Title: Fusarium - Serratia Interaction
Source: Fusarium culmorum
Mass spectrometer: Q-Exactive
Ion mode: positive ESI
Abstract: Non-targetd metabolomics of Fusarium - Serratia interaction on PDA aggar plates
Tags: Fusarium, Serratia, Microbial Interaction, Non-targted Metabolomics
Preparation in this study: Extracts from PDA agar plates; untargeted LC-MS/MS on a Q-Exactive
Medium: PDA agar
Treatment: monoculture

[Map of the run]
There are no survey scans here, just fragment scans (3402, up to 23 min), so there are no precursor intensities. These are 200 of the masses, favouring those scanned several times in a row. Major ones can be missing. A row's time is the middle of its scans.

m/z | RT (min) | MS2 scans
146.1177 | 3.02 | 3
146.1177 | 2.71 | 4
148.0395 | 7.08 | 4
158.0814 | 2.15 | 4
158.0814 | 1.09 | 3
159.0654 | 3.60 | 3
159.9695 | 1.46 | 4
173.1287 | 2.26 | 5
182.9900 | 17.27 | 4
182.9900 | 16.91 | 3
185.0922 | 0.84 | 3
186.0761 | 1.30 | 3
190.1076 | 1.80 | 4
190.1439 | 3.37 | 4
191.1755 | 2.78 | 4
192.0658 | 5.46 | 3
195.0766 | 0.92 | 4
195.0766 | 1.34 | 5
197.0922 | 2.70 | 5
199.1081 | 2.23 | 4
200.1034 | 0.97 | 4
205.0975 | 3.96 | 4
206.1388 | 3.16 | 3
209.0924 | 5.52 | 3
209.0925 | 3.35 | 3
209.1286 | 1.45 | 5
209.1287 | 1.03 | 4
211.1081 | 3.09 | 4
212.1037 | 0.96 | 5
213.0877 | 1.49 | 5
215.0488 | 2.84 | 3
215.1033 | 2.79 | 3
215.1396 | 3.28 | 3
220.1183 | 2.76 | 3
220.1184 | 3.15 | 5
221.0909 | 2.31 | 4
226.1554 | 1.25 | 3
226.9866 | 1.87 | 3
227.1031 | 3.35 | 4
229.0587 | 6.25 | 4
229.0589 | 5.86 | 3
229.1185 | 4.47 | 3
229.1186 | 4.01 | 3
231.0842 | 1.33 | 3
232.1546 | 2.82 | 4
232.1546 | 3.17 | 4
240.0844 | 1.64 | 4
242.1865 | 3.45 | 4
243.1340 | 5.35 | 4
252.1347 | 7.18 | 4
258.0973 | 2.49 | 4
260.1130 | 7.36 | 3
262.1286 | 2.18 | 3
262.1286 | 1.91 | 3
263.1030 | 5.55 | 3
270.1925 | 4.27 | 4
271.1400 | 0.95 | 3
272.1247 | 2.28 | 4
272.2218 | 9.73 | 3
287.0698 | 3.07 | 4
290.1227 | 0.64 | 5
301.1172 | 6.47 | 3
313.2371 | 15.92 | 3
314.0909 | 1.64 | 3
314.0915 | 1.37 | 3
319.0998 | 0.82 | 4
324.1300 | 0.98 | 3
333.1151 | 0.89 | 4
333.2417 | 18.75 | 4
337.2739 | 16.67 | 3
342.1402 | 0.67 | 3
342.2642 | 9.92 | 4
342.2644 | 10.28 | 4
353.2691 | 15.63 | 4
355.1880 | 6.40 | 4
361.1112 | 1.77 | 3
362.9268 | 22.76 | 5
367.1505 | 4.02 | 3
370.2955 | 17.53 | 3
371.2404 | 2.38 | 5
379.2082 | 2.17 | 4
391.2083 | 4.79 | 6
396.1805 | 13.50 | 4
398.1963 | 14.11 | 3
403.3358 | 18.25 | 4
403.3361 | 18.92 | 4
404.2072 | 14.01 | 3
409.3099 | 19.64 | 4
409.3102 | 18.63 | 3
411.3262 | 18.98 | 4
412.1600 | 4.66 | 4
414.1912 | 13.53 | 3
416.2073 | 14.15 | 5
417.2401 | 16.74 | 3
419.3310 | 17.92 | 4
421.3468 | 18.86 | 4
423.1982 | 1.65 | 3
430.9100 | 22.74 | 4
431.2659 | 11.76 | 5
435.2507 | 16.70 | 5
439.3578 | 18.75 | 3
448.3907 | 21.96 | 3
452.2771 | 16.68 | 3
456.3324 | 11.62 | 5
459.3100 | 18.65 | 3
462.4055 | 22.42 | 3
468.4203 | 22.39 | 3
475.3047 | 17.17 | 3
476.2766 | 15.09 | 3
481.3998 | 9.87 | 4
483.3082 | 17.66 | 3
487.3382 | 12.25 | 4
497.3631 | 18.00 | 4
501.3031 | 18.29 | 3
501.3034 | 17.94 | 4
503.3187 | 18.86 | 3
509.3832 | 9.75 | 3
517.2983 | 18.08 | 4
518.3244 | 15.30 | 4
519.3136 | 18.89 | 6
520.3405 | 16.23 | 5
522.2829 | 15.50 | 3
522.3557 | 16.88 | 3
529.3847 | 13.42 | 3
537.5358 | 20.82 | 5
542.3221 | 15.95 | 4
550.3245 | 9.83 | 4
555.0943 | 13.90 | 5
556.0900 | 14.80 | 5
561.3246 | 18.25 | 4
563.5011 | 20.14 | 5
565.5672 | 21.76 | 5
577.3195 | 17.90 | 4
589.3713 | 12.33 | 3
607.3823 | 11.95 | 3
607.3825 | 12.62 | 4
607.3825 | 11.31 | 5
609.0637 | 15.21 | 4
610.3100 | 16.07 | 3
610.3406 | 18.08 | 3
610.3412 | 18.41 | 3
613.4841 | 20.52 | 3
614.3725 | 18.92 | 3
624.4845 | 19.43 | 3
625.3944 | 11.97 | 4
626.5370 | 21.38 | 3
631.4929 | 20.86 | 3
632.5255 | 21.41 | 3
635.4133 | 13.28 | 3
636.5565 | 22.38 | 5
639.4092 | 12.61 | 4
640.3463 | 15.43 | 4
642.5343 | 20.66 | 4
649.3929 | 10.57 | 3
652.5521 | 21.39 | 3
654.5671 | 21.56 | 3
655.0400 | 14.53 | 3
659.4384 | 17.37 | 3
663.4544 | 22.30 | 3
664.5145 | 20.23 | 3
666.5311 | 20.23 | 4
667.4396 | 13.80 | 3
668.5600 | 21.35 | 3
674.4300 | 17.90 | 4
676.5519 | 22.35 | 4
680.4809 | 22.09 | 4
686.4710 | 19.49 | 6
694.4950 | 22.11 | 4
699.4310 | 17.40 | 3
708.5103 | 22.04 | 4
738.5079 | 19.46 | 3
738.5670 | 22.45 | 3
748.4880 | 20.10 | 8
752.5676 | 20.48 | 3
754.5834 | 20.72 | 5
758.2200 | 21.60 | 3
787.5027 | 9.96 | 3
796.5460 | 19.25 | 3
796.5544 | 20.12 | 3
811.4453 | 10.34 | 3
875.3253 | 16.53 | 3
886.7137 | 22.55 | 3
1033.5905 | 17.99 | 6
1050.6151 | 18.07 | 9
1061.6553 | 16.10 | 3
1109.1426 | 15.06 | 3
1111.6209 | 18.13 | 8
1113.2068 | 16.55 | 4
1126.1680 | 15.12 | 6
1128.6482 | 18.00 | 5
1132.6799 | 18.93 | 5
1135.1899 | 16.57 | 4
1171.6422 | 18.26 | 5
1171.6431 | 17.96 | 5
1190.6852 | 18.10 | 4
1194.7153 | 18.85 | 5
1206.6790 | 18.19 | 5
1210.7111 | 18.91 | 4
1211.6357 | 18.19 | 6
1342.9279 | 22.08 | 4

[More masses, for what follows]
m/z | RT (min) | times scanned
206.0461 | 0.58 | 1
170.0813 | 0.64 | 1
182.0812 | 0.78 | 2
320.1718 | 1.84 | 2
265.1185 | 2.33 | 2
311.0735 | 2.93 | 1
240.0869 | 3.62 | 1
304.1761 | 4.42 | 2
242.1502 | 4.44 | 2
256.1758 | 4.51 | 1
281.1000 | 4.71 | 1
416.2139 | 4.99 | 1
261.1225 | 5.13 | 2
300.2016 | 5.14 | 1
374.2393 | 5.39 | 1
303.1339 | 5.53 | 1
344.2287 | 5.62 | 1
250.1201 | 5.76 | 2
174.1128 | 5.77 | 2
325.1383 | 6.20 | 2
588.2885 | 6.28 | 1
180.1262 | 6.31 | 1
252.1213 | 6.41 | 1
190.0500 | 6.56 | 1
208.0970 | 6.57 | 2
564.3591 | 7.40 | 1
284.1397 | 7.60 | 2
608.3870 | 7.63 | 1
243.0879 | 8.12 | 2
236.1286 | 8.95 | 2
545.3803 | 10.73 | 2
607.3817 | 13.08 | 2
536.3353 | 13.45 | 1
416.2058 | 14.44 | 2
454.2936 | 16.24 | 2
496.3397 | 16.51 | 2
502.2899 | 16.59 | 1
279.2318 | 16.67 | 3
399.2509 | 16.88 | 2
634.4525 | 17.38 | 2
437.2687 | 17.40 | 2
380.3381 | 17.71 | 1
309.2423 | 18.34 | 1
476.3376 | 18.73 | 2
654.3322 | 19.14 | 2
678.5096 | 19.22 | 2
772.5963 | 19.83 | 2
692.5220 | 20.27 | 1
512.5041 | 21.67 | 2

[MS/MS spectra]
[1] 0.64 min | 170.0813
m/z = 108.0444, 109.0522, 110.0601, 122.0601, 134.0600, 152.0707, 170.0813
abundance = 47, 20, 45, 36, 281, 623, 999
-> Likely pyridoxine, Cc1ncc(CO)c(CO)c1O (C8H11NO3, [M+H]+). Likely class: Pyridines and derivatives.
Annotated peaks:
- 108.0444 C6H6NO+ loss of C2H6O2
- 110.0601 C6H8NO+ loss of C2H4O2
- 122.0601 C7H8NO+ loss of CH4O2
- 134.0600 C8H8NO+ loss of 2 H2O
- 152.0707 C8H10NO2+ loss of H2O
- 170.0813 C8H12NO3+ precursor
Candidates for C8H11NO3 [M+H]+, with the chance of each:
- pyridoxine, Cc1ncc(CO)c(CO)c1O, p=79%
- other, p=21%

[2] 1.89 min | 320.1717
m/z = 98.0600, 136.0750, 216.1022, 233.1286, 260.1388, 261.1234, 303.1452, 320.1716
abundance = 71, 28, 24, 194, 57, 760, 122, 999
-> [M+H]+ of C15H21N5O3; a weak lead is N=C(N)NCCCC1NC(=O)C(Cc2ccc(O)cc2)NC1=O or something close to it.
Annotated peaks:
- 98.0600 C5H8NO+
- 233.1286 C13H17N2O2+ loss of C2H5N3O
- 260.1388 C14H18N3O2+ loss of CH4N2O
- 261.1234 C14H17N2O3+ loss of CH5N3
- 303.1452 C15H19N4O3+ loss of NH3
- 320.1716 C15H22N5O3+ precursor

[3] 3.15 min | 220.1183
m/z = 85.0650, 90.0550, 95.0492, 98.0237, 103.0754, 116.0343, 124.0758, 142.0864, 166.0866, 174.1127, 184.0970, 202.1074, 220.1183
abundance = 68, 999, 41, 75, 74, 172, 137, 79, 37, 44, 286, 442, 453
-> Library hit: pantothenic acid; C9H17NO5; [M+H]+; C(C)(C)(CO)C(O)C(=O)NCCC(=O)O. (Organooxygen compounds).
Annotated peaks:
- 85.0650 C5H9O+
- 90.0550 C3H8NO2+
- 95.0492 C6H7O+
- 98.0237 C4H4NO2+
- 103.0754 C5H11O2+
- 116.0343 C4H6NO3+
- 124.0758 C7H10NO+
- 142.0864 C7H12NO2+ loss of C2H6O3
- 166.0866 C9H12NO2+ loss of 3 H2O
- 174.1127 C8H16NO3+ loss of CH2O2
- 184.0970 C9H14NO3+ loss of 2 H2O
- 202.1074 C9H16NO4+ loss of H2O
- 220.1183 C9H18NO5+ precursor

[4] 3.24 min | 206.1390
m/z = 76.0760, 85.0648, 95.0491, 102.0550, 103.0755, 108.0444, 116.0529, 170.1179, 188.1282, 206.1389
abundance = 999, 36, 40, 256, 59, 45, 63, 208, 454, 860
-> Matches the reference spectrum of Dexpanthenol. Formula C9H19NO4, ion [M+H]+, structure CC(C)(CO)C(O)C(=O)NCCCO.
Annotated peaks:
- 76.0760 C3H10NO+
- 85.0648 C5H9O+
- 95.0491 C6H7O+
- 102.0550 C4H8NO2+
- 103.0755 C5H11O2+
- 170.1179 C9H16NO2+ loss of 2 H2O
- 188.1282 C9H18NO3+ loss of H2O
- 206.1389 C9H20NO4+ precursor

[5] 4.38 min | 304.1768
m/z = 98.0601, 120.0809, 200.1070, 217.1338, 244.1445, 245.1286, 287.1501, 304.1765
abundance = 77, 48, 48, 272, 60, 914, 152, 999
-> Likely N=C(N)NCCCC1NC(=O)C(Cc2ccccc2)NC1=O or a close isomer (C15H21N5O2, [M+H]+). Likely class: Carboxylic acids and derivatives.
Annotated peaks:
- 98.0601 C5H8NO+
- 120.0809 C8H10N+
- 200.1070 C13H14NO+
- 217.1338 C13H17N2O+ loss of C2H5N3O
- 244.1445 C14H18N3O+ loss of CH4N2O
- 245.1286 C14H17N2O2+ loss of CH5N3
- 287.1501 C15H19N4O2+ loss of NH3
- 304.1765 C15H22N5O2+ precursor

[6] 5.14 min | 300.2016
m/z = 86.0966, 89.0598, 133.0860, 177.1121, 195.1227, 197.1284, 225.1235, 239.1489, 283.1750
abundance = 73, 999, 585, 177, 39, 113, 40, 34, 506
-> Hexaethylene glycol, OCCOCCOCCOCCOCCOCCO; C12H26O7, [M+NH4]+. No standard was run. Likely class: Organooxygen compounds.
Annotated peaks:
- 89.0598 C4H9O2+
- 133.0860 C6H13O3+
- 283.1750 C12H27O7+ loss of NH3
Candidates for C12H26O7 [M+NH4]+, with the chance of each:
- Hexaethylene glycol, OCCOCCOCCOCCOCCOCCO, p=94%
- other, p=6%

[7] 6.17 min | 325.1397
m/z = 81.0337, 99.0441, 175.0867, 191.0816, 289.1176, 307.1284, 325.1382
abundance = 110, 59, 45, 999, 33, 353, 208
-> Likely Quinoxalinedione + 2Methyl +, Cc1cc2[nH]c(=O)c(=O)n(CC(O)C(O)C(O)CO)c2cc1C (C15H20N2O6, [M+H]+). Likely class: Diazanaphthalenes.
Annotated peaks:
- 81.0337 C5H5O+
- 99.0441 C5H7O2+
- 175.0867 C10H11N2O+
- 191.0816 C10H11N2O2+
- 307.1284 C15H19N2O5+ loss of H2O
- 325.1382 C15H21N2O6+ precursor
Candidates for C15H20N2O6 [M+H]+, with the chance of each:
- Quinoxalinedione + 2Methyl +, Cc1cc2[nH]c(=O)c(=O)n(CC(O)C(O)C(O)CO)c2cc1C, p=84%
- other, p=16%

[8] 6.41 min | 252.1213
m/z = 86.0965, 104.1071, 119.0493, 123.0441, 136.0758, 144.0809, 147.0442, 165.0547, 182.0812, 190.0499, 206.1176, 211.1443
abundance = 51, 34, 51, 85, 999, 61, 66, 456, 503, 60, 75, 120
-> [M+H]+ of C13H17NO4; best candidate, uncertain: Tyr-C4:0, CCCC(=O)NC(Cc1ccc(O)cc1)C(=O)O.
Annotated peaks:
- 86.0965 C5H12N+
- 119.0493 C8H7O+
- 123.0441 C7H7O2+
- 136.0758 C8H10NO+
- 144.0809 C10H10N+
- 147.0442 C9H7O2+
- 165.0547 C9H9O3+ loss of C4H9NO
- 182.0812 C9H12NO3+ loss of C4H6O
- 190.0499 C10H8NO3+
- 206.1176 C12H16NO2+ loss of CH2O2
Candidates for C13H17NO4 [M+H]+, with the chance of each:
- Tyr-C4:0, CCCC(=O)NC(Cc1ccc(O)cc1)C(=O)O, p=56%
- CC(C)C(=O)NC(Cc1ccc(O)cc1)C(=O)O, p=6%
- other, p=38%

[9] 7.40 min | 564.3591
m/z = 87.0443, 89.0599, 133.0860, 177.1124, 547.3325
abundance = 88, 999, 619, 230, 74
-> Putatively dodecaethylene glycol (C24H50O13, [M+NH4]+): OCCOCCOCCOCCOCCOCCOCCOCCOCCOCCOCCOCCO. Compound class: Organooxygen compounds.
Annotated peaks:
- 87.0443 C4H7O2+
- 89.0599 C4H9O2+
- 133.0860 C6H13O3+
- 177.1124 C8H17O4+
- 547.3325 C24H51O13+ loss of NH3

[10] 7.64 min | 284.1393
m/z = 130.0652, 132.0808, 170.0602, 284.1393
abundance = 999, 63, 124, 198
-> Neutral formula C16H17N3O2 ([M+H]+); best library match cyclo(L-Trp-L-Pro), SMILES C1(Cc2c[nH]c3ccccc23)NC(=O)C2CCCN2C1=O. Stereochemistry is not determined.
Annotated peaks:
- 130.0652 C9H8N+ indolylmethyl (quinolinium)
- 132.0808 C9H10N+
- 170.0602 C11H8NO+
- 284.1393 C16H18N3O2+ precursor

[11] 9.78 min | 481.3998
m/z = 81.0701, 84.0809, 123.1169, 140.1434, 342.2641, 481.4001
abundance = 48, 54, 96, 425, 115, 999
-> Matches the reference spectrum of Bis(2,2,6,6-tetramethyl-4-piperidyl)sebacate. Formula C28H52N2O4, ion [M+H]+, structure CC1(C)CC(OC(=O)CCCCCCCCC(=O)OC2CC(C)(C)NC(C)(C)C2)CC(C)(C)N1. (Lipids and lipid-like molecules > Fatty Acyls).
Annotated peaks:
- 81.0701 C6H9+
- 84.0809 C5H10N+ tetrahydropyridinium (piperidine type)
- 123.1169 C9H15+
- 140.1434 C9H18N+
- 342.2641 C19H36NO4+
- 481.4001 C28H53N2O4+ precursor

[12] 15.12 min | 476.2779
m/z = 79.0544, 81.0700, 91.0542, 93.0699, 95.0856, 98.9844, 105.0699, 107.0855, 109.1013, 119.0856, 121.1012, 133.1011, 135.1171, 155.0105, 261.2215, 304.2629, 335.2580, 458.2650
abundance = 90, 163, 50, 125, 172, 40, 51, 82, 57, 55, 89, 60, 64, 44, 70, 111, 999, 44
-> Level 3: LPE 18:3 | C23H42NO7P | [M+H]+. Double-bond position and branching are not determined.
Annotated peaks:
- 79.0544 C6H7+
- 81.0700 C6H9+
- 91.0542 C7H7+
- 93.0699 C7H9+
- 95.0856 C7H11+
- 105.0699 C8H9+
- 107.0855 C8H11+
- 109.1013 C8H13+
- 119.0856 C9H11+
- 121.1012 C9H13+
- 133.1011 C10H13+
- 135.1171 C10H15+
- 155.0105 C3H8O5P+
- 261.2215 C18H29O+
- 304.2629 C20H34NO+
- 335.2580 C21H35O3+
- 458.2650 C23H41NO6P+ loss of H2O

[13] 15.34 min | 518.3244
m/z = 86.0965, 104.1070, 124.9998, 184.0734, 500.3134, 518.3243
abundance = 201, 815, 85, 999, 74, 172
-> Level 3: LPC 18:3 | C26H48NO7P | [M+H]+.
Annotated peaks:
- 86.0965 C5H12N+
- 104.1070 C5H14NO+
- 124.9998 C2H6O4P+
- 184.0734 C5H15NO4P+
- 500.3134 C26H47NO6P+ loss of H2O
- 518.3243 C26H49NO7P+ precursor

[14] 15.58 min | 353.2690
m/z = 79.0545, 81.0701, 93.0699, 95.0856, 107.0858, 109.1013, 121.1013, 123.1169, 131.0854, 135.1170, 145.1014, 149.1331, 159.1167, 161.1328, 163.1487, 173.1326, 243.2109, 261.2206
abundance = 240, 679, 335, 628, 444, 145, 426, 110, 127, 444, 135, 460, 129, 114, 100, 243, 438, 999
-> Lipid MG 18:3 (C21H36O4, [M+H]+); chains and positions are not fixed.
Annotated peaks:
- 79.0545 C6H7+
- 81.0701 C6H9+
- 93.0699 C7H9+
- 95.0856 C7H11+
- 107.0858 C8H11+
- 109.1013 C8H13+
- 121.1013 C9H13+
- 123.1169 C9H15+
- 131.0854 C10H11+
- 135.1170 C10H15+
- 145.1014 C11H13+
- 149.1331 C11H17+
- 159.1167 C12H15+
- 161.1328 C12H17+
- 163.1487 C12H19+
- 173.1326 C13H17+
- 243.2109 C18H27+
- 261.2206 C18H29O+ loss of C3H8O3

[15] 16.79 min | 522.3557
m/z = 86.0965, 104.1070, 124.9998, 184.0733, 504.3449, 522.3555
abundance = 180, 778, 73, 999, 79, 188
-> [M+H]+ of LPC 18:1, C26H52NO7P (rule-based lipid annotation).
Annotated peaks:
- 86.0965 C5H12N+
- 104.1070 C5H14NO+
- 124.9998 C2H6O4P+
- 184.0733 C5H15NO4P+
- 504.3449 C26H51NO6P+ loss of H2O
- 522.3555 C26H53NO7P+ precursor

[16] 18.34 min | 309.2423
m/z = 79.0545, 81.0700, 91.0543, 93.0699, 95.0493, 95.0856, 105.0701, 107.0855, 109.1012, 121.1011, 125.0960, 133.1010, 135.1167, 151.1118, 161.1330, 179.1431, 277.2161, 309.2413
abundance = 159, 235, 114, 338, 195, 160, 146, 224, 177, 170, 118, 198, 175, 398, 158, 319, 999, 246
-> Likely the lipid FA 18:3;O methyl ester (C19H32O3, [M+H]+).
Annotated peaks:
- 79.0545 C6H7+
- 81.0700 C6H9+
- 91.0543 C7H7+
- 93.0699 C7H9+
- 95.0493 C6H7O+
- 95.0856 C7H11+
- 105.0701 C8H9+
- 107.0855 C8H11+
- 109.1012 C8H13+
- 121.1011 C9H13+
- 125.0960 C8H13O+
- 133.1010 C10H13+
- 135.1167 C10H15+
- 151.1118 C10H15O+
- 161.1330 C12H17+
- 179.1431 C12H19O+
- 277.2161 C18H29O2+ loss of CH4O
- 309.2413 C19H33O3+ precursor

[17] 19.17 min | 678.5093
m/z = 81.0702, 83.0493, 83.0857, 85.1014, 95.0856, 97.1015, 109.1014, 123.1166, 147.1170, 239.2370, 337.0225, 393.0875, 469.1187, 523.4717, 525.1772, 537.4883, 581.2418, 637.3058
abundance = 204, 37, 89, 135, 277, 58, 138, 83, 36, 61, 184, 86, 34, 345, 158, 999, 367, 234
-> PE 31:0, C36H72NO8P, [M+H]+; phosphatidylethanolamine by its class-specific fragments.
Annotated peaks:
- 81.0702 C6H9+
- 83.0857 C6H11+
- 85.1014 C6H13+
- 95.0856 C7H11+
- 97.1015 C7H13+
- 109.1014 C8H13+
- 123.1166 C9H15+
- 239.2370 C16H31O+
- 523.4717 C33H63O4+
- 537.4883 C34H65O4+

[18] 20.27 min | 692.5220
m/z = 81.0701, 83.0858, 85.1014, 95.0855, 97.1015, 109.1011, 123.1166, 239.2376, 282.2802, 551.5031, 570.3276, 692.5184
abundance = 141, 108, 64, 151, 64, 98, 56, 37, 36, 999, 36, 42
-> [M+H]+ of PE 32:0, C37H74NO8P (rule-based lipid annotation).
Annotated peaks:
- 81.0701 C6H9+
- 83.0858 C6H11+
- 85.1014 C6H13+
- 95.0855 C7H11+
- 97.1015 C7H13+
- 109.1011 C8H13+
- 123.1166 C9H15+
- 551.5031 C35H67O4+
- 692.5184 C37H75NO8P+ precursor

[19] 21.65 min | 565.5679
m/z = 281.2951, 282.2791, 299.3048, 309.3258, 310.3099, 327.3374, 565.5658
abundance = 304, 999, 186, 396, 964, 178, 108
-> [M+H]+ of C36H72N2O2; a weak lead is N-[2-(hexadecanoylamino)ethyl]octadecanamide, CCCCCCCCCCCCCCCCCC(=O)NCCNC(=O)CCCCCCCCCCCCCCC or something close to it.
Annotated peaks:
- 281.2951 C18H37N2+
- 282.2791 C18H36NO+
- 299.3048 C18H39N2O+
- 309.3258 C20H41N2+
- 310.3099 C20H40NO+
- 327.3374 C20H43N2O+
- 565.5658 C36H73N2O2+ precursor
Candidates for C36H72N2O2 [M+H]+, with the chance of each:
- N-[2-(hexadecanoylamino)ethyl]octadecanamide, CCCCCCCCCCCCCCCCCC(=O)NCCNC(=O)CCCCCCCCCCCCCCC, p=43%
- other, p=57%

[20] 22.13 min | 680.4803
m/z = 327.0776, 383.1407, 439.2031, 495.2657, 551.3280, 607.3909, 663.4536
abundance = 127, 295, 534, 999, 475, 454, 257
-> Likely Tris(2,4-di-tert-butylphenyl)phosphate, CC(C)(C)c1ccc(OP(=O)(Oc2ccc(C(C)(C)C)cc2C(C)(C)C)Oc2ccc(C(C)(C)C)cc2C(C)(C)C)c(C(C)(C)C)c1 (C42H63O4P, [M+NH4]+). Likely class: Organic phosphoric acids and derivatives.
Annotated peaks:
- 327.0776 C18H16O4P+
- 383.1407 C22H24O4P+
- 439.2031 C26H32O4P+
- 495.2657 C30H40O4P+
- 551.3280 C34H48O4P+
- 607.3909 C38H56O4P+ loss of C4H11N
- 663.4536 C42H64O4P+ loss of NH3
Candidates for C42H63O4P [M+NH4]+, with the chance of each:
- Tris(2,4-di-tert-butylphenyl)phosphate, CC(C)(C)c1ccc(OP(=O)(Oc2ccc(C(C)(C)C)cc2C(C)(C)C)Oc2ccc(C(C)(C)C)cc2C(C)(C)C)c(C(C)(C)C)c1, p=84%
- other, p=16%

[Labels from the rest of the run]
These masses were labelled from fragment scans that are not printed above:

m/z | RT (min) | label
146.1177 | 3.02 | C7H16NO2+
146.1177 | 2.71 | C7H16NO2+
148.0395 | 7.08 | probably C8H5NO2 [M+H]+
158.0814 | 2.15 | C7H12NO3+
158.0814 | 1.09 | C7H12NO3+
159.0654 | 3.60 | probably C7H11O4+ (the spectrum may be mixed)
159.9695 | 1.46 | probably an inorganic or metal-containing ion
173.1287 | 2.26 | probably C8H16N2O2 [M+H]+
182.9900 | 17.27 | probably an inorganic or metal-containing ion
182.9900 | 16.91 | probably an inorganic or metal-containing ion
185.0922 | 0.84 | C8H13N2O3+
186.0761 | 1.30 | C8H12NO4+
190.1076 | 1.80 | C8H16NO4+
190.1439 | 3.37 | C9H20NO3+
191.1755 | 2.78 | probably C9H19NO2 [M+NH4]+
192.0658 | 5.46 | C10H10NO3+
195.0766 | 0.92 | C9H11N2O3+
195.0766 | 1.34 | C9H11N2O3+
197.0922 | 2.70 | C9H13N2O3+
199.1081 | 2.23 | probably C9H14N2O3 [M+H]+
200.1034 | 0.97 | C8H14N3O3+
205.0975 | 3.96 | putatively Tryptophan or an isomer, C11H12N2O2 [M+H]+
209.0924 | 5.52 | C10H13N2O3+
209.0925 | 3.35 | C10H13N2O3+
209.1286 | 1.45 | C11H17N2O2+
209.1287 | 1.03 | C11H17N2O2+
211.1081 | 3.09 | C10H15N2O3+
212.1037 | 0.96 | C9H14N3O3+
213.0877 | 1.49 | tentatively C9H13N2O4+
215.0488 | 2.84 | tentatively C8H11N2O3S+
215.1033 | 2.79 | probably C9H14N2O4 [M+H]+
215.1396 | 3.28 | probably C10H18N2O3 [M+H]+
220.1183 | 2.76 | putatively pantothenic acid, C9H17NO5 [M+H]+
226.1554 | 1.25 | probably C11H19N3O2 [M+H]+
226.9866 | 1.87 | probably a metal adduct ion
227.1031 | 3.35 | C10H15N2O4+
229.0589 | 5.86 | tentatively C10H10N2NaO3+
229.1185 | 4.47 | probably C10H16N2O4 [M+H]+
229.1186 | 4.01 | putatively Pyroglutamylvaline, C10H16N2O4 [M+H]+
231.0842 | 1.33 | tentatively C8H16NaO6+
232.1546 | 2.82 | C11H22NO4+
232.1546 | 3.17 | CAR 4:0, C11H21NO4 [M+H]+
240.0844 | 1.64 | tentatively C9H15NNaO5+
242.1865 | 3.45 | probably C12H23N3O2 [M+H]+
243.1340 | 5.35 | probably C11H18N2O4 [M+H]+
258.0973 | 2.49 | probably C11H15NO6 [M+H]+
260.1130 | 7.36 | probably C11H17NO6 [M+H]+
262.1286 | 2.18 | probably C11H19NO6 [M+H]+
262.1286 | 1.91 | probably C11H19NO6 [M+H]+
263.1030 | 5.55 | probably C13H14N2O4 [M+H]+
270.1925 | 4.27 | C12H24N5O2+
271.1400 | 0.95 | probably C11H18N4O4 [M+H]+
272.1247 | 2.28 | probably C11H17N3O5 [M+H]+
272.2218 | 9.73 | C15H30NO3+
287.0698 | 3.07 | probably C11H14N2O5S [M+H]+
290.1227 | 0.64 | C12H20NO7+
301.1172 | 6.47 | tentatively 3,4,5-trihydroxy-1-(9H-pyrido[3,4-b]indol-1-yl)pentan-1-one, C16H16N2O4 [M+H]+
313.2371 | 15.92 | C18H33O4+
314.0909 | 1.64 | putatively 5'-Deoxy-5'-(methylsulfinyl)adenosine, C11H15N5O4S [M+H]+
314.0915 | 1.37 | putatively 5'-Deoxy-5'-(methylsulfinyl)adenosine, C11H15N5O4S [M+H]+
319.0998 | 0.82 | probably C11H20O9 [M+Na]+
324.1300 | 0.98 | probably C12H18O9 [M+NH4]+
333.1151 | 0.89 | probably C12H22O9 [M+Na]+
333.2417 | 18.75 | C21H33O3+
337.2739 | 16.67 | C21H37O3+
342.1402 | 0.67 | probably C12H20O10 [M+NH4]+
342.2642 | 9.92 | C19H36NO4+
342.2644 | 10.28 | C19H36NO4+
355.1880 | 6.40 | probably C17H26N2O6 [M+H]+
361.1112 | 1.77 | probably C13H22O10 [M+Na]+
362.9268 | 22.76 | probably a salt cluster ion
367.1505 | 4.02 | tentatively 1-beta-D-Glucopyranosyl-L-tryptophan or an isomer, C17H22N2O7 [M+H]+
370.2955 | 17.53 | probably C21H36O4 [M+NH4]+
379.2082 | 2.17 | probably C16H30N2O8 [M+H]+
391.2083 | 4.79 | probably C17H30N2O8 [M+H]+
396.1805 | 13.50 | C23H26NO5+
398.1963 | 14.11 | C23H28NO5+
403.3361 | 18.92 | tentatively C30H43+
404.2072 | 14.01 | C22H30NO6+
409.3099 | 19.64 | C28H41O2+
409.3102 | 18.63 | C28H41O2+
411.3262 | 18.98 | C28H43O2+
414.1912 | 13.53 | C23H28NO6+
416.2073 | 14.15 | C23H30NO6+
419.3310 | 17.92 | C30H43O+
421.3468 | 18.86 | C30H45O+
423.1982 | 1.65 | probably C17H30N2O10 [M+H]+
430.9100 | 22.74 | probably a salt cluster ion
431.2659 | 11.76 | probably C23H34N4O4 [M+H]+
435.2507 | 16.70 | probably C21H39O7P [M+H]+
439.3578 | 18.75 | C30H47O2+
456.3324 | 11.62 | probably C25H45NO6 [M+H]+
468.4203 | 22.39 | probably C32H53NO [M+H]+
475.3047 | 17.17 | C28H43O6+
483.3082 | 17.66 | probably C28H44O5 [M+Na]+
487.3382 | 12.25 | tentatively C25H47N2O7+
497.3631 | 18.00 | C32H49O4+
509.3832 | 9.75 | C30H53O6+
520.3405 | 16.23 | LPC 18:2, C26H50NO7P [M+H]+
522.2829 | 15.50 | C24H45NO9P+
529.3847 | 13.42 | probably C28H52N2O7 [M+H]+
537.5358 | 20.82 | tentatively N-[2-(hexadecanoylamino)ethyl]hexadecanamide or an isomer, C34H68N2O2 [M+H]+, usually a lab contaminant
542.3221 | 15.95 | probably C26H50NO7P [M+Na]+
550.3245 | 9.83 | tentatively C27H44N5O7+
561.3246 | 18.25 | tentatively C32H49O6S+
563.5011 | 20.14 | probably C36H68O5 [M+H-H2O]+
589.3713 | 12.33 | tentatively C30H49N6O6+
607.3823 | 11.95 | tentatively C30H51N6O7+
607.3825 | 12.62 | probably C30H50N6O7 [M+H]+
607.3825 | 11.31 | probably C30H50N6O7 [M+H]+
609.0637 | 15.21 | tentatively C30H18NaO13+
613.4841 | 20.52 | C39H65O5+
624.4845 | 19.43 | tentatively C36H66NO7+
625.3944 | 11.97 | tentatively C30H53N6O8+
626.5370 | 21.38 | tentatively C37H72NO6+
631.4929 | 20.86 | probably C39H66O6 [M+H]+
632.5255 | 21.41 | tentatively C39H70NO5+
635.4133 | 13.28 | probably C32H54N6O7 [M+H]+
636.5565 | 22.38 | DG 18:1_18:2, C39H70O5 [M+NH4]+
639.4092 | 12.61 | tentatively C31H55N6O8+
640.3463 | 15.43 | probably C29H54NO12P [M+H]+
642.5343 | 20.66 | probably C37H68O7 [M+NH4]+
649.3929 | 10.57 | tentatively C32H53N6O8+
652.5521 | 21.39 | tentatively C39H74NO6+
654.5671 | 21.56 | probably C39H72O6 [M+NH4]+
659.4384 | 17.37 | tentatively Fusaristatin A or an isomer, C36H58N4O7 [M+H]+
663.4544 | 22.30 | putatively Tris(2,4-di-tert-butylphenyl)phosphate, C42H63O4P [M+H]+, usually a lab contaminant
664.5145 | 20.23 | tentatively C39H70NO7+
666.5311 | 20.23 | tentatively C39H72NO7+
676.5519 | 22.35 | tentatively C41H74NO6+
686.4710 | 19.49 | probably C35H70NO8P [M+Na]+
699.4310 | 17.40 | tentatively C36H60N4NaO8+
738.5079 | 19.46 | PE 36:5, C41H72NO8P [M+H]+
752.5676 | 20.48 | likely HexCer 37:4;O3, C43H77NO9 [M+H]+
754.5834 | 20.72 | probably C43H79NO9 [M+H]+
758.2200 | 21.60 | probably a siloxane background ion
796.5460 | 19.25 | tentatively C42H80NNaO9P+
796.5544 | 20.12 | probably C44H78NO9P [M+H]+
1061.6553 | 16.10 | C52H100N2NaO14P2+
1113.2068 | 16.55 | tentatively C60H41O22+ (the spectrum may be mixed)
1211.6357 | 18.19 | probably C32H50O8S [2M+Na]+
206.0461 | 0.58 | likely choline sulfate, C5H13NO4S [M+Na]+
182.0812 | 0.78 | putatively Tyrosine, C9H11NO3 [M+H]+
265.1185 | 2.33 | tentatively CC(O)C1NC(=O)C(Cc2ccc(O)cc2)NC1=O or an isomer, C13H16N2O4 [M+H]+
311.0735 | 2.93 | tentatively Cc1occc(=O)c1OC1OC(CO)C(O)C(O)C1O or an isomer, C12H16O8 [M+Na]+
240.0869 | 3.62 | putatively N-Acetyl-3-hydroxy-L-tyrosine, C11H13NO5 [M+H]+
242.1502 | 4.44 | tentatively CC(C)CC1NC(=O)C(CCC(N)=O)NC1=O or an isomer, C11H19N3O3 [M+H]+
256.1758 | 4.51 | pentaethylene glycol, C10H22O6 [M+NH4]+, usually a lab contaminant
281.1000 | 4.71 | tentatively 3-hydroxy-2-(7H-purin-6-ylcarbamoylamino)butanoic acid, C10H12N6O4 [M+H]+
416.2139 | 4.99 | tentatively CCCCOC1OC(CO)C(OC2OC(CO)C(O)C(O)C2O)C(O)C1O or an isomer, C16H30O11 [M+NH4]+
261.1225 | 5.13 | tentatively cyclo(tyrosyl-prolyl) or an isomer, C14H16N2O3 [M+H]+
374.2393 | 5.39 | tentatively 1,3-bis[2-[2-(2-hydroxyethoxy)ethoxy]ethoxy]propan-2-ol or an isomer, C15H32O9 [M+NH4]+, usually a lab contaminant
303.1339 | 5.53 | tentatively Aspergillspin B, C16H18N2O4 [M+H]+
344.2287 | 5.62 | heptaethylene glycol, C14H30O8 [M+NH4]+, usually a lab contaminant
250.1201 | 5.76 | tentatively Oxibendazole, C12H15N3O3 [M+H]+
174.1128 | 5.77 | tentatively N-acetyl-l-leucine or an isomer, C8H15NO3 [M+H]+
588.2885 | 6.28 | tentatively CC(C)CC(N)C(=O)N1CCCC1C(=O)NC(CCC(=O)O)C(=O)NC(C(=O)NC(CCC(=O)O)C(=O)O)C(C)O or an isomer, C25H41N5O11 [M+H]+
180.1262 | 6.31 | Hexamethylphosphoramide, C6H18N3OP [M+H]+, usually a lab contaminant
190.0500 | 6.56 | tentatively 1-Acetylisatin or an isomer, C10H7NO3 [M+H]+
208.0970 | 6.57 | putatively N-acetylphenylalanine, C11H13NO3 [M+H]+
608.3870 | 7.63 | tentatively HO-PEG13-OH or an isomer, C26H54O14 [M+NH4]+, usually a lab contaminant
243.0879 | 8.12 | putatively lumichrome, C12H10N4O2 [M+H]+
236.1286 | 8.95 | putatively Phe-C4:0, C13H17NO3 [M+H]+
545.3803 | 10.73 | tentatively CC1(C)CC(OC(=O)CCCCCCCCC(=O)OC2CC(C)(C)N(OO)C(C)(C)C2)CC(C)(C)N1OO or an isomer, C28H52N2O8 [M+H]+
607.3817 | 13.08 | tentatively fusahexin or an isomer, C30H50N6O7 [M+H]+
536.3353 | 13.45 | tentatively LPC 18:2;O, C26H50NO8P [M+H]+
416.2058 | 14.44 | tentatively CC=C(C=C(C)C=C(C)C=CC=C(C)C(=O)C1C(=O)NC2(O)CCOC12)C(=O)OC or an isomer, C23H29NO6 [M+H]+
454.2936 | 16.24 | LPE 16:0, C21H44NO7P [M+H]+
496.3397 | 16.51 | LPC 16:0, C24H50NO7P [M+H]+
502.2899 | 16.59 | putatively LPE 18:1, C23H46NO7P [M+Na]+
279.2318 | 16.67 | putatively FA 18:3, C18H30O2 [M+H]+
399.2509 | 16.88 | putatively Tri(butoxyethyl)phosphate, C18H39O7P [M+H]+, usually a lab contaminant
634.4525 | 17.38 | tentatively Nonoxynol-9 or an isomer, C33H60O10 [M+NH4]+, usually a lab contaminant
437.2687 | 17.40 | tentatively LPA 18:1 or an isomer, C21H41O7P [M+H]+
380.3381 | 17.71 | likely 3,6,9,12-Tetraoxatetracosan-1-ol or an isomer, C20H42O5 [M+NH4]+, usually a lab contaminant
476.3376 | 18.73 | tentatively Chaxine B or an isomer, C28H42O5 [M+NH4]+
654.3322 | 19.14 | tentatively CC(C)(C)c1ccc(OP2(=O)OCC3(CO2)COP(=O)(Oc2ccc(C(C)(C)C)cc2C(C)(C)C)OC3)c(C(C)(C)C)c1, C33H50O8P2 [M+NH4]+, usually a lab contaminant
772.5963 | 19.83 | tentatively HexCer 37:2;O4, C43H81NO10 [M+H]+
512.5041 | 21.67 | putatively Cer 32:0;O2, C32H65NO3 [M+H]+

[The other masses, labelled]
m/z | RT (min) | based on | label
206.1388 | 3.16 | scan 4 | putatively Dexpanthenol, C9H19NO4 [M+H]+
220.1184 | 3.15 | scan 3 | putatively pantothenic acid, C9H17NO5 [M+H]+
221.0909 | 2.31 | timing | probably [M+Na]+ of the molecule that gives 199.1081 (C9H14N2O3)
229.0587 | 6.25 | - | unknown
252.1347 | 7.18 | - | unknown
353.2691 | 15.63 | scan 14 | MG 18:3, C21H36O4 [M+H]+
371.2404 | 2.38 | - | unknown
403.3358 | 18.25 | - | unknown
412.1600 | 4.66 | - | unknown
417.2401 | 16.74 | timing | probably [M+H-H2O]+ of the molecule that gives 435.2507 (C21H39O7P)
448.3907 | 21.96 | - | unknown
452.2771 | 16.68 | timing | probably [M+NH4]+ of the molecule that gives 435.2507 (C21H39O7P)
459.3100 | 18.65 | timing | probably [M+H]+ of the molecule that gives 476.3376 (tentatively Chaxine B or an isomer)
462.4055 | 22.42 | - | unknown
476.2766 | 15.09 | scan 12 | LPE 18:3, C23H42NO7P [M+H]+
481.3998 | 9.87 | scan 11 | putatively Bis(2,2,6,6-tetramethyl-4-piperidyl)sebacate, C28H52N2O4 [M+H]+, usually a lab contaminant
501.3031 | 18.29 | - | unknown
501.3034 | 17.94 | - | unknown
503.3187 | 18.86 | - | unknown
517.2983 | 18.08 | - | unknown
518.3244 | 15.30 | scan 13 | LPC 18:3, C26H48NO7P [M+H]+
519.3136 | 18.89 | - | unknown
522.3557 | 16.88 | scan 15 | LPC 18:1, C26H52NO7P [M+H]+
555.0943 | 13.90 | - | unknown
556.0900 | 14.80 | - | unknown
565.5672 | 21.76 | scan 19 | tentatively N-[2-(hexadecanoylamino)ethyl]octadecanamide or an isomer, C36H72N2O2 [M+H]+, usually a lab contaminant
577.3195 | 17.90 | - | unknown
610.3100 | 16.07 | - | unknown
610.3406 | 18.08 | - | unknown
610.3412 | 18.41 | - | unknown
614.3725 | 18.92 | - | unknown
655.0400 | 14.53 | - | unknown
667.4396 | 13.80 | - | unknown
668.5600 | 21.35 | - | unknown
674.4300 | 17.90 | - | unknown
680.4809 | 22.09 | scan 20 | likely Tris(2,4-di-tert-butylphenyl)phosphate, C42H63O4P [M+NH4]+, usually a lab contaminant
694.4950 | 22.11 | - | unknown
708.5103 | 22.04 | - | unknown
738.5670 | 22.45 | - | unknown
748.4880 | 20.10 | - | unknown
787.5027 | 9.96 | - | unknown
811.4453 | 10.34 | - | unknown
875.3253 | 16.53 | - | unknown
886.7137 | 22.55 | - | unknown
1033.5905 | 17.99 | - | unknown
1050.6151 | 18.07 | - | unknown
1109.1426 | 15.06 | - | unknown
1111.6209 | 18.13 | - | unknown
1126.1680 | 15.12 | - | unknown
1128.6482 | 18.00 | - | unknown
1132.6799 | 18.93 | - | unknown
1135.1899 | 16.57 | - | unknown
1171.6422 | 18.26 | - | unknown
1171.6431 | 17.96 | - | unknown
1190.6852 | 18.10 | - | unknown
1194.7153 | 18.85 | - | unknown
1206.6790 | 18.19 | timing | probably [2M+NH4]+ of the molecule that gives 1211.6357 (C32H50O8S)
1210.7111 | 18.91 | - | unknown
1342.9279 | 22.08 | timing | probably [2M+NH4]+ of the molecule that gives 680.4809 (likely Tris(2,4-di-tert-butylphenyl)phosphate), usually a lab contaminant
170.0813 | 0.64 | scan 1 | likely pyridoxine, C8H11NO3 [M+H]+
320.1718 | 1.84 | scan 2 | tentatively N=C(N)NCCCC1NC(=O)C(Cc2ccc(O)cc2)NC1=O or an isomer, C15H21N5O3 [M+H]+
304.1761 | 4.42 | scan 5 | likely N=C(N)NCCCC1NC(=O)C(Cc2ccccc2)NC1=O or an isomer, C15H21N5O2 [M+H]+
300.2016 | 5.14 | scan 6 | Hexaethylene glycol, C12H26O7 [M+NH4]+, usually a lab contaminant
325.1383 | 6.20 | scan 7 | likely Quinoxalinedione + 2Methyl +, C15H20N2O6 [M+H]+
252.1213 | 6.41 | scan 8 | tentatively Tyr-C4:0, C13H17NO4 [M+H]+
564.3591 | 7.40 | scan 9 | putatively dodecaethylene glycol, C24H50O13 [M+NH4]+, usually a lab contaminant
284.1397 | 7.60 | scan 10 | putatively cyclo(L-Trp-L-Pro), C16H17N3O2 [M+H]+
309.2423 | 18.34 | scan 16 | likely FA 18:3;O methyl ester, C19H32O3 [M+H]+
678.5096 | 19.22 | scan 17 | PE 31:0, C36H72NO8P [M+H]+
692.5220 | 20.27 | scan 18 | PE 32:0, C37H74NO8P [M+H]+

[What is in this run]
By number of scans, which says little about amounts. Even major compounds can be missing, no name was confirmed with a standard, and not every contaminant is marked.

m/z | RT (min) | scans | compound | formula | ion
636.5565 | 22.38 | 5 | DG 18:1_18:2 | C39H70O5 | [M+NH4]+
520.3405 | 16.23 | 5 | LPC 18:2 | C26H50NO7P | [M+H]+
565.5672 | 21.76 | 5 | tentatively N-[2-(hexadecanoylamino)ethyl]octadecanamide or an isomer, usually a lab contaminant | C36H72N2O2 | [M+H]+
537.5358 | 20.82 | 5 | tentatively N-[2-(hexadecanoylamino)ethyl]hexadecanamide or an isomer, usually a lab contaminant | C34H68N2O2 | [M+H]+
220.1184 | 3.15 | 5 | putatively pantothenic acid | C9H17NO5 | [M+H]+
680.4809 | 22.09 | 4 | likely Tris(2,4-di-tert-butylphenyl)phosphate, usually a lab contaminant | C42H63O4P | [M+NH4]+
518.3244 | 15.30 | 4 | LPC 18:3 | C26H48NO7P | [M+H]+
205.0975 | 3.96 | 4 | putatively Tryptophan or an isomer | C11H12N2O2 | [M+H]+
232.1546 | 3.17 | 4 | CAR 4:0 | C11H21NO4 | [M+H]+
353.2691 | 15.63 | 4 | MG 18:3 | C21H36O4 | [M+H]+
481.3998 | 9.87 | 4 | putatively Bis(2,2,6,6-tetramethyl-4-piperidyl)sebacate, usually a lab contaminant | C28H52N2O4 | [M+H]+
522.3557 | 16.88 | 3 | LPC 18:1 | C26H52NO7P | [M+H]+
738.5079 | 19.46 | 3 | PE 36:5 | C41H72NO8P | [M+H]+
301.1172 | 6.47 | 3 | tentatively 3,4,5-trihydroxy-1-(9H-pyrido[3,4-b]indol-1-yl)pentan-1-one | C16H16N2O4 | [M+H]+
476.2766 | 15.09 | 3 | LPE 18:3 | C23H42NO7P | [M+H]+
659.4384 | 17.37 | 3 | tentatively Fusaristatin A or an isomer | C36H58N4O7 | [M+H]+
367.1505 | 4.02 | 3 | tentatively 1-beta-D-Glucopyranosyl-L-tryptophan or an isomer | C17H22N2O7 | [M+H]+
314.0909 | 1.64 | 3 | putatively 5'-Deoxy-5'-(methylsulfinyl)adenosine | C11H15N5O4S | [M+H]+
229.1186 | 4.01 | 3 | putatively Pyroglutamylvaline | C10H16N2O4 | [M+H]+
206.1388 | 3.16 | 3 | putatively Dexpanthenol | C9H19NO4 | [M+H]+
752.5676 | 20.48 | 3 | likely HexCer 37:4;O3 | C43H77NO9 | [M+H]+
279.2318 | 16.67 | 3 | putatively FA 18:3 | C18H30O2 | [M+H]+
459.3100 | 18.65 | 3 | tentatively Chaxine B or an isomer | C28H42O5 | probably [M+H]+
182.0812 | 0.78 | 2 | putatively Tyrosine | C9H11NO3 | [M+H]+
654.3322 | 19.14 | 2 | tentatively CC(C)(C)c1ccc(OP2(=O)OCC3(CO2)COP(=O)(Oc2ccc(C(C)(C)C)cc2C(C)(C)C)OC3)c(C(C)(C)C)c1, usually a lab contaminant | C33H50O8P2 | [M+NH4]+
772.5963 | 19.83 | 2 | tentatively HexCer 37:2;O4 | C43H81NO10 | [M+H]+
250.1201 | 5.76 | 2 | tentatively Oxibendazole | C12H15N3O3 | [M+H]+
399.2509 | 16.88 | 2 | putatively Tri(butoxyethyl)phosphate, usually a lab contaminant | C18H39O7P | [M+H]+
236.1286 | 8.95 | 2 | putatively Phe-C4:0 | C13H17NO3 | [M+H]+
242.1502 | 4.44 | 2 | tentatively CC(C)CC1NC(=O)C(CCC(N)=O)NC1=O or an isomer | C11H19N3O3 | [M+H]+
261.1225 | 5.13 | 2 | tentatively cyclo(tyrosyl-prolyl) or an isomer | C14H16N2O3 | [M+H]+
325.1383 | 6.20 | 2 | likely Quinoxalinedione + 2Methyl + | C15H20N2O6 | [M+H]+
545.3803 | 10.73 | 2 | tentatively CC1(C)CC(OC(=O)CCCCCCCCC(=O)OC2CC(C)(C)N(OO)C(C)(C)C2)CC(C)(C)N1OO or an isomer | C28H52N2O8 | [M+H]+
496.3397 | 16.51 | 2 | LPC 16:0 | C24H50NO7P | [M+H]+
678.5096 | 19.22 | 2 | PE 31:0 | C36H72NO8P | [M+H]+
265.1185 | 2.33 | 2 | tentatively CC(O)C1NC(=O)C(Cc2ccc(O)cc2)NC1=O or an isomer | C13H16N2O4 | [M+H]+
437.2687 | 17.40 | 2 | tentatively LPA 18:1 or an isomer | C21H41O7P | [M+H]+
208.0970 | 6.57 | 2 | putatively N-acetylphenylalanine | C11H13NO3 | [M+H]+
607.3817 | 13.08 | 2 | tentatively fusahexin or an isomer | C30H50N6O7 | [M+H]+
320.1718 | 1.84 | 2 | tentatively N=C(N)NCCCC1NC(=O)C(Cc2ccc(O)cc2)NC1=O or an isomer | C15H21N5O3 | [M+H]+
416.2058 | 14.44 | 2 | tentatively CC=C(C=C(C)C=C(C)C=CC=C(C)C(=O)C1C(=O)NC2(O)CCOC12)C(=O)OC or an isomer | C23H29NO6 | [M+H]+
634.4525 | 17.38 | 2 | tentatively Nonoxynol-9 or an isomer, usually a lab contaminant | C33H60O10 | [M+NH4]+
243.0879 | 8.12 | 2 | putatively lumichrome | C12H10N4O2 | [M+H]+
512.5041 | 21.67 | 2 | putatively Cer 32:0;O2 | C32H65NO3 | [M+H]+
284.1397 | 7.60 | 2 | putatively cyclo(L-Trp-L-Pro) | C16H17N3O2 | [M+H]+
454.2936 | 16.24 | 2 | LPE 16:0 | C21H44NO7P | [M+H]+
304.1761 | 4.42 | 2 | likely N=C(N)NCCCC1NC(=O)C(Cc2ccccc2)NC1=O or an isomer | C15H21N5O2 | [M+H]+
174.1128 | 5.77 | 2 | tentatively N-acetyl-l-leucine or an isomer | C8H15NO3 | [M+H]+
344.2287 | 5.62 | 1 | heptaethylene glycol, usually a lab contaminant | C14H30O8 | [M+NH4]+
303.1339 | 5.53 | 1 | tentatively Aspergillspin B | C16H18N2O4 | [M+H]+
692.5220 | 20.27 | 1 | PE 32:0 | C37H74NO8P | [M+H]+
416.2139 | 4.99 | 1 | tentatively CCCCOC1OC(CO)C(OC2OC(CO)C(O)C(O)C2O)C(O)C1O or an isomer | C16H30O11 | [M+NH4]+
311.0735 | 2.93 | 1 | tentatively Cc1occc(=O)c1OC1OC(CO)C(O)C(O)C1O or an isomer | C12H16O8 | [M+Na]+
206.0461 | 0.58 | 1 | likely choline sulfate | C5H13NO4S | [M+Na]+
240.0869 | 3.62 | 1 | putatively N-Acetyl-3-hydroxy-L-tyrosine | C11H13NO5 | [M+H]+
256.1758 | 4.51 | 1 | pentaethylene glycol, usually a lab contaminant | C10H22O6 | [M+NH4]+
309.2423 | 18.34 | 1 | likely FA 18:3;O methyl ester | C19H32O3 | [M+H]+
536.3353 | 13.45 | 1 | tentatively LPC 18:2;O | C26H50NO8P | [M+H]+
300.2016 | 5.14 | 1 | Hexaethylene glycol, usually a lab contaminant | C12H26O7 | [M+NH4]+
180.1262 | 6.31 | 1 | Hexamethylphosphoramide, usually a lab contaminant | C6H18N3OP | [M+H]+
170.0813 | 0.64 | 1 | likely pyridoxine | C8H11NO3 | [M+H]+
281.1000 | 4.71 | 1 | tentatively 3-hydroxy-2-(7H-purin-6-ylcarbamoylamino)butanoic acid | C10H12N6O4 | [M+H]+
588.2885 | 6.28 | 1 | tentatively CC(C)CC(N)C(=O)N1CCCC1C(=O)NC(CCC(=O)O)C(=O)NC(C(=O)NC(CCC(=O)O)C(=O)O)C(C)O or an isomer | C25H41N5O11 | [M+H]+
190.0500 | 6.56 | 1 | tentatively 1-Acetylisatin or an isomer | C10H7NO3 | [M+H]+
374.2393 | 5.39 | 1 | tentatively 1,3-bis[2-[2-(2-hydroxyethoxy)ethoxy]ethoxy]propan-2-ol or an isomer, usually a lab contaminant | C15H32O9 | [M+NH4]+
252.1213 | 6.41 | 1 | tentatively Tyr-C4:0 | C13H17NO4 | [M+H]+
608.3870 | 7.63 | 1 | tentatively HO-PEG13-OH or an isomer, usually a lab contaminant | C26H54O14 | [M+NH4]+
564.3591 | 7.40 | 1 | putatively dodecaethylene glycol, usually a lab contaminant | C24H50O13 | [M+NH4]+
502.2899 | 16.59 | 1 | putatively LPE 18:1 | C23H46NO7P | [M+Na]+
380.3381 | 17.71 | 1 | likely 3,6,9,12-Tetraoxatetracosan-1-ol or an isomer, usually a lab contaminant | C20H42O5 | [M+NH4]+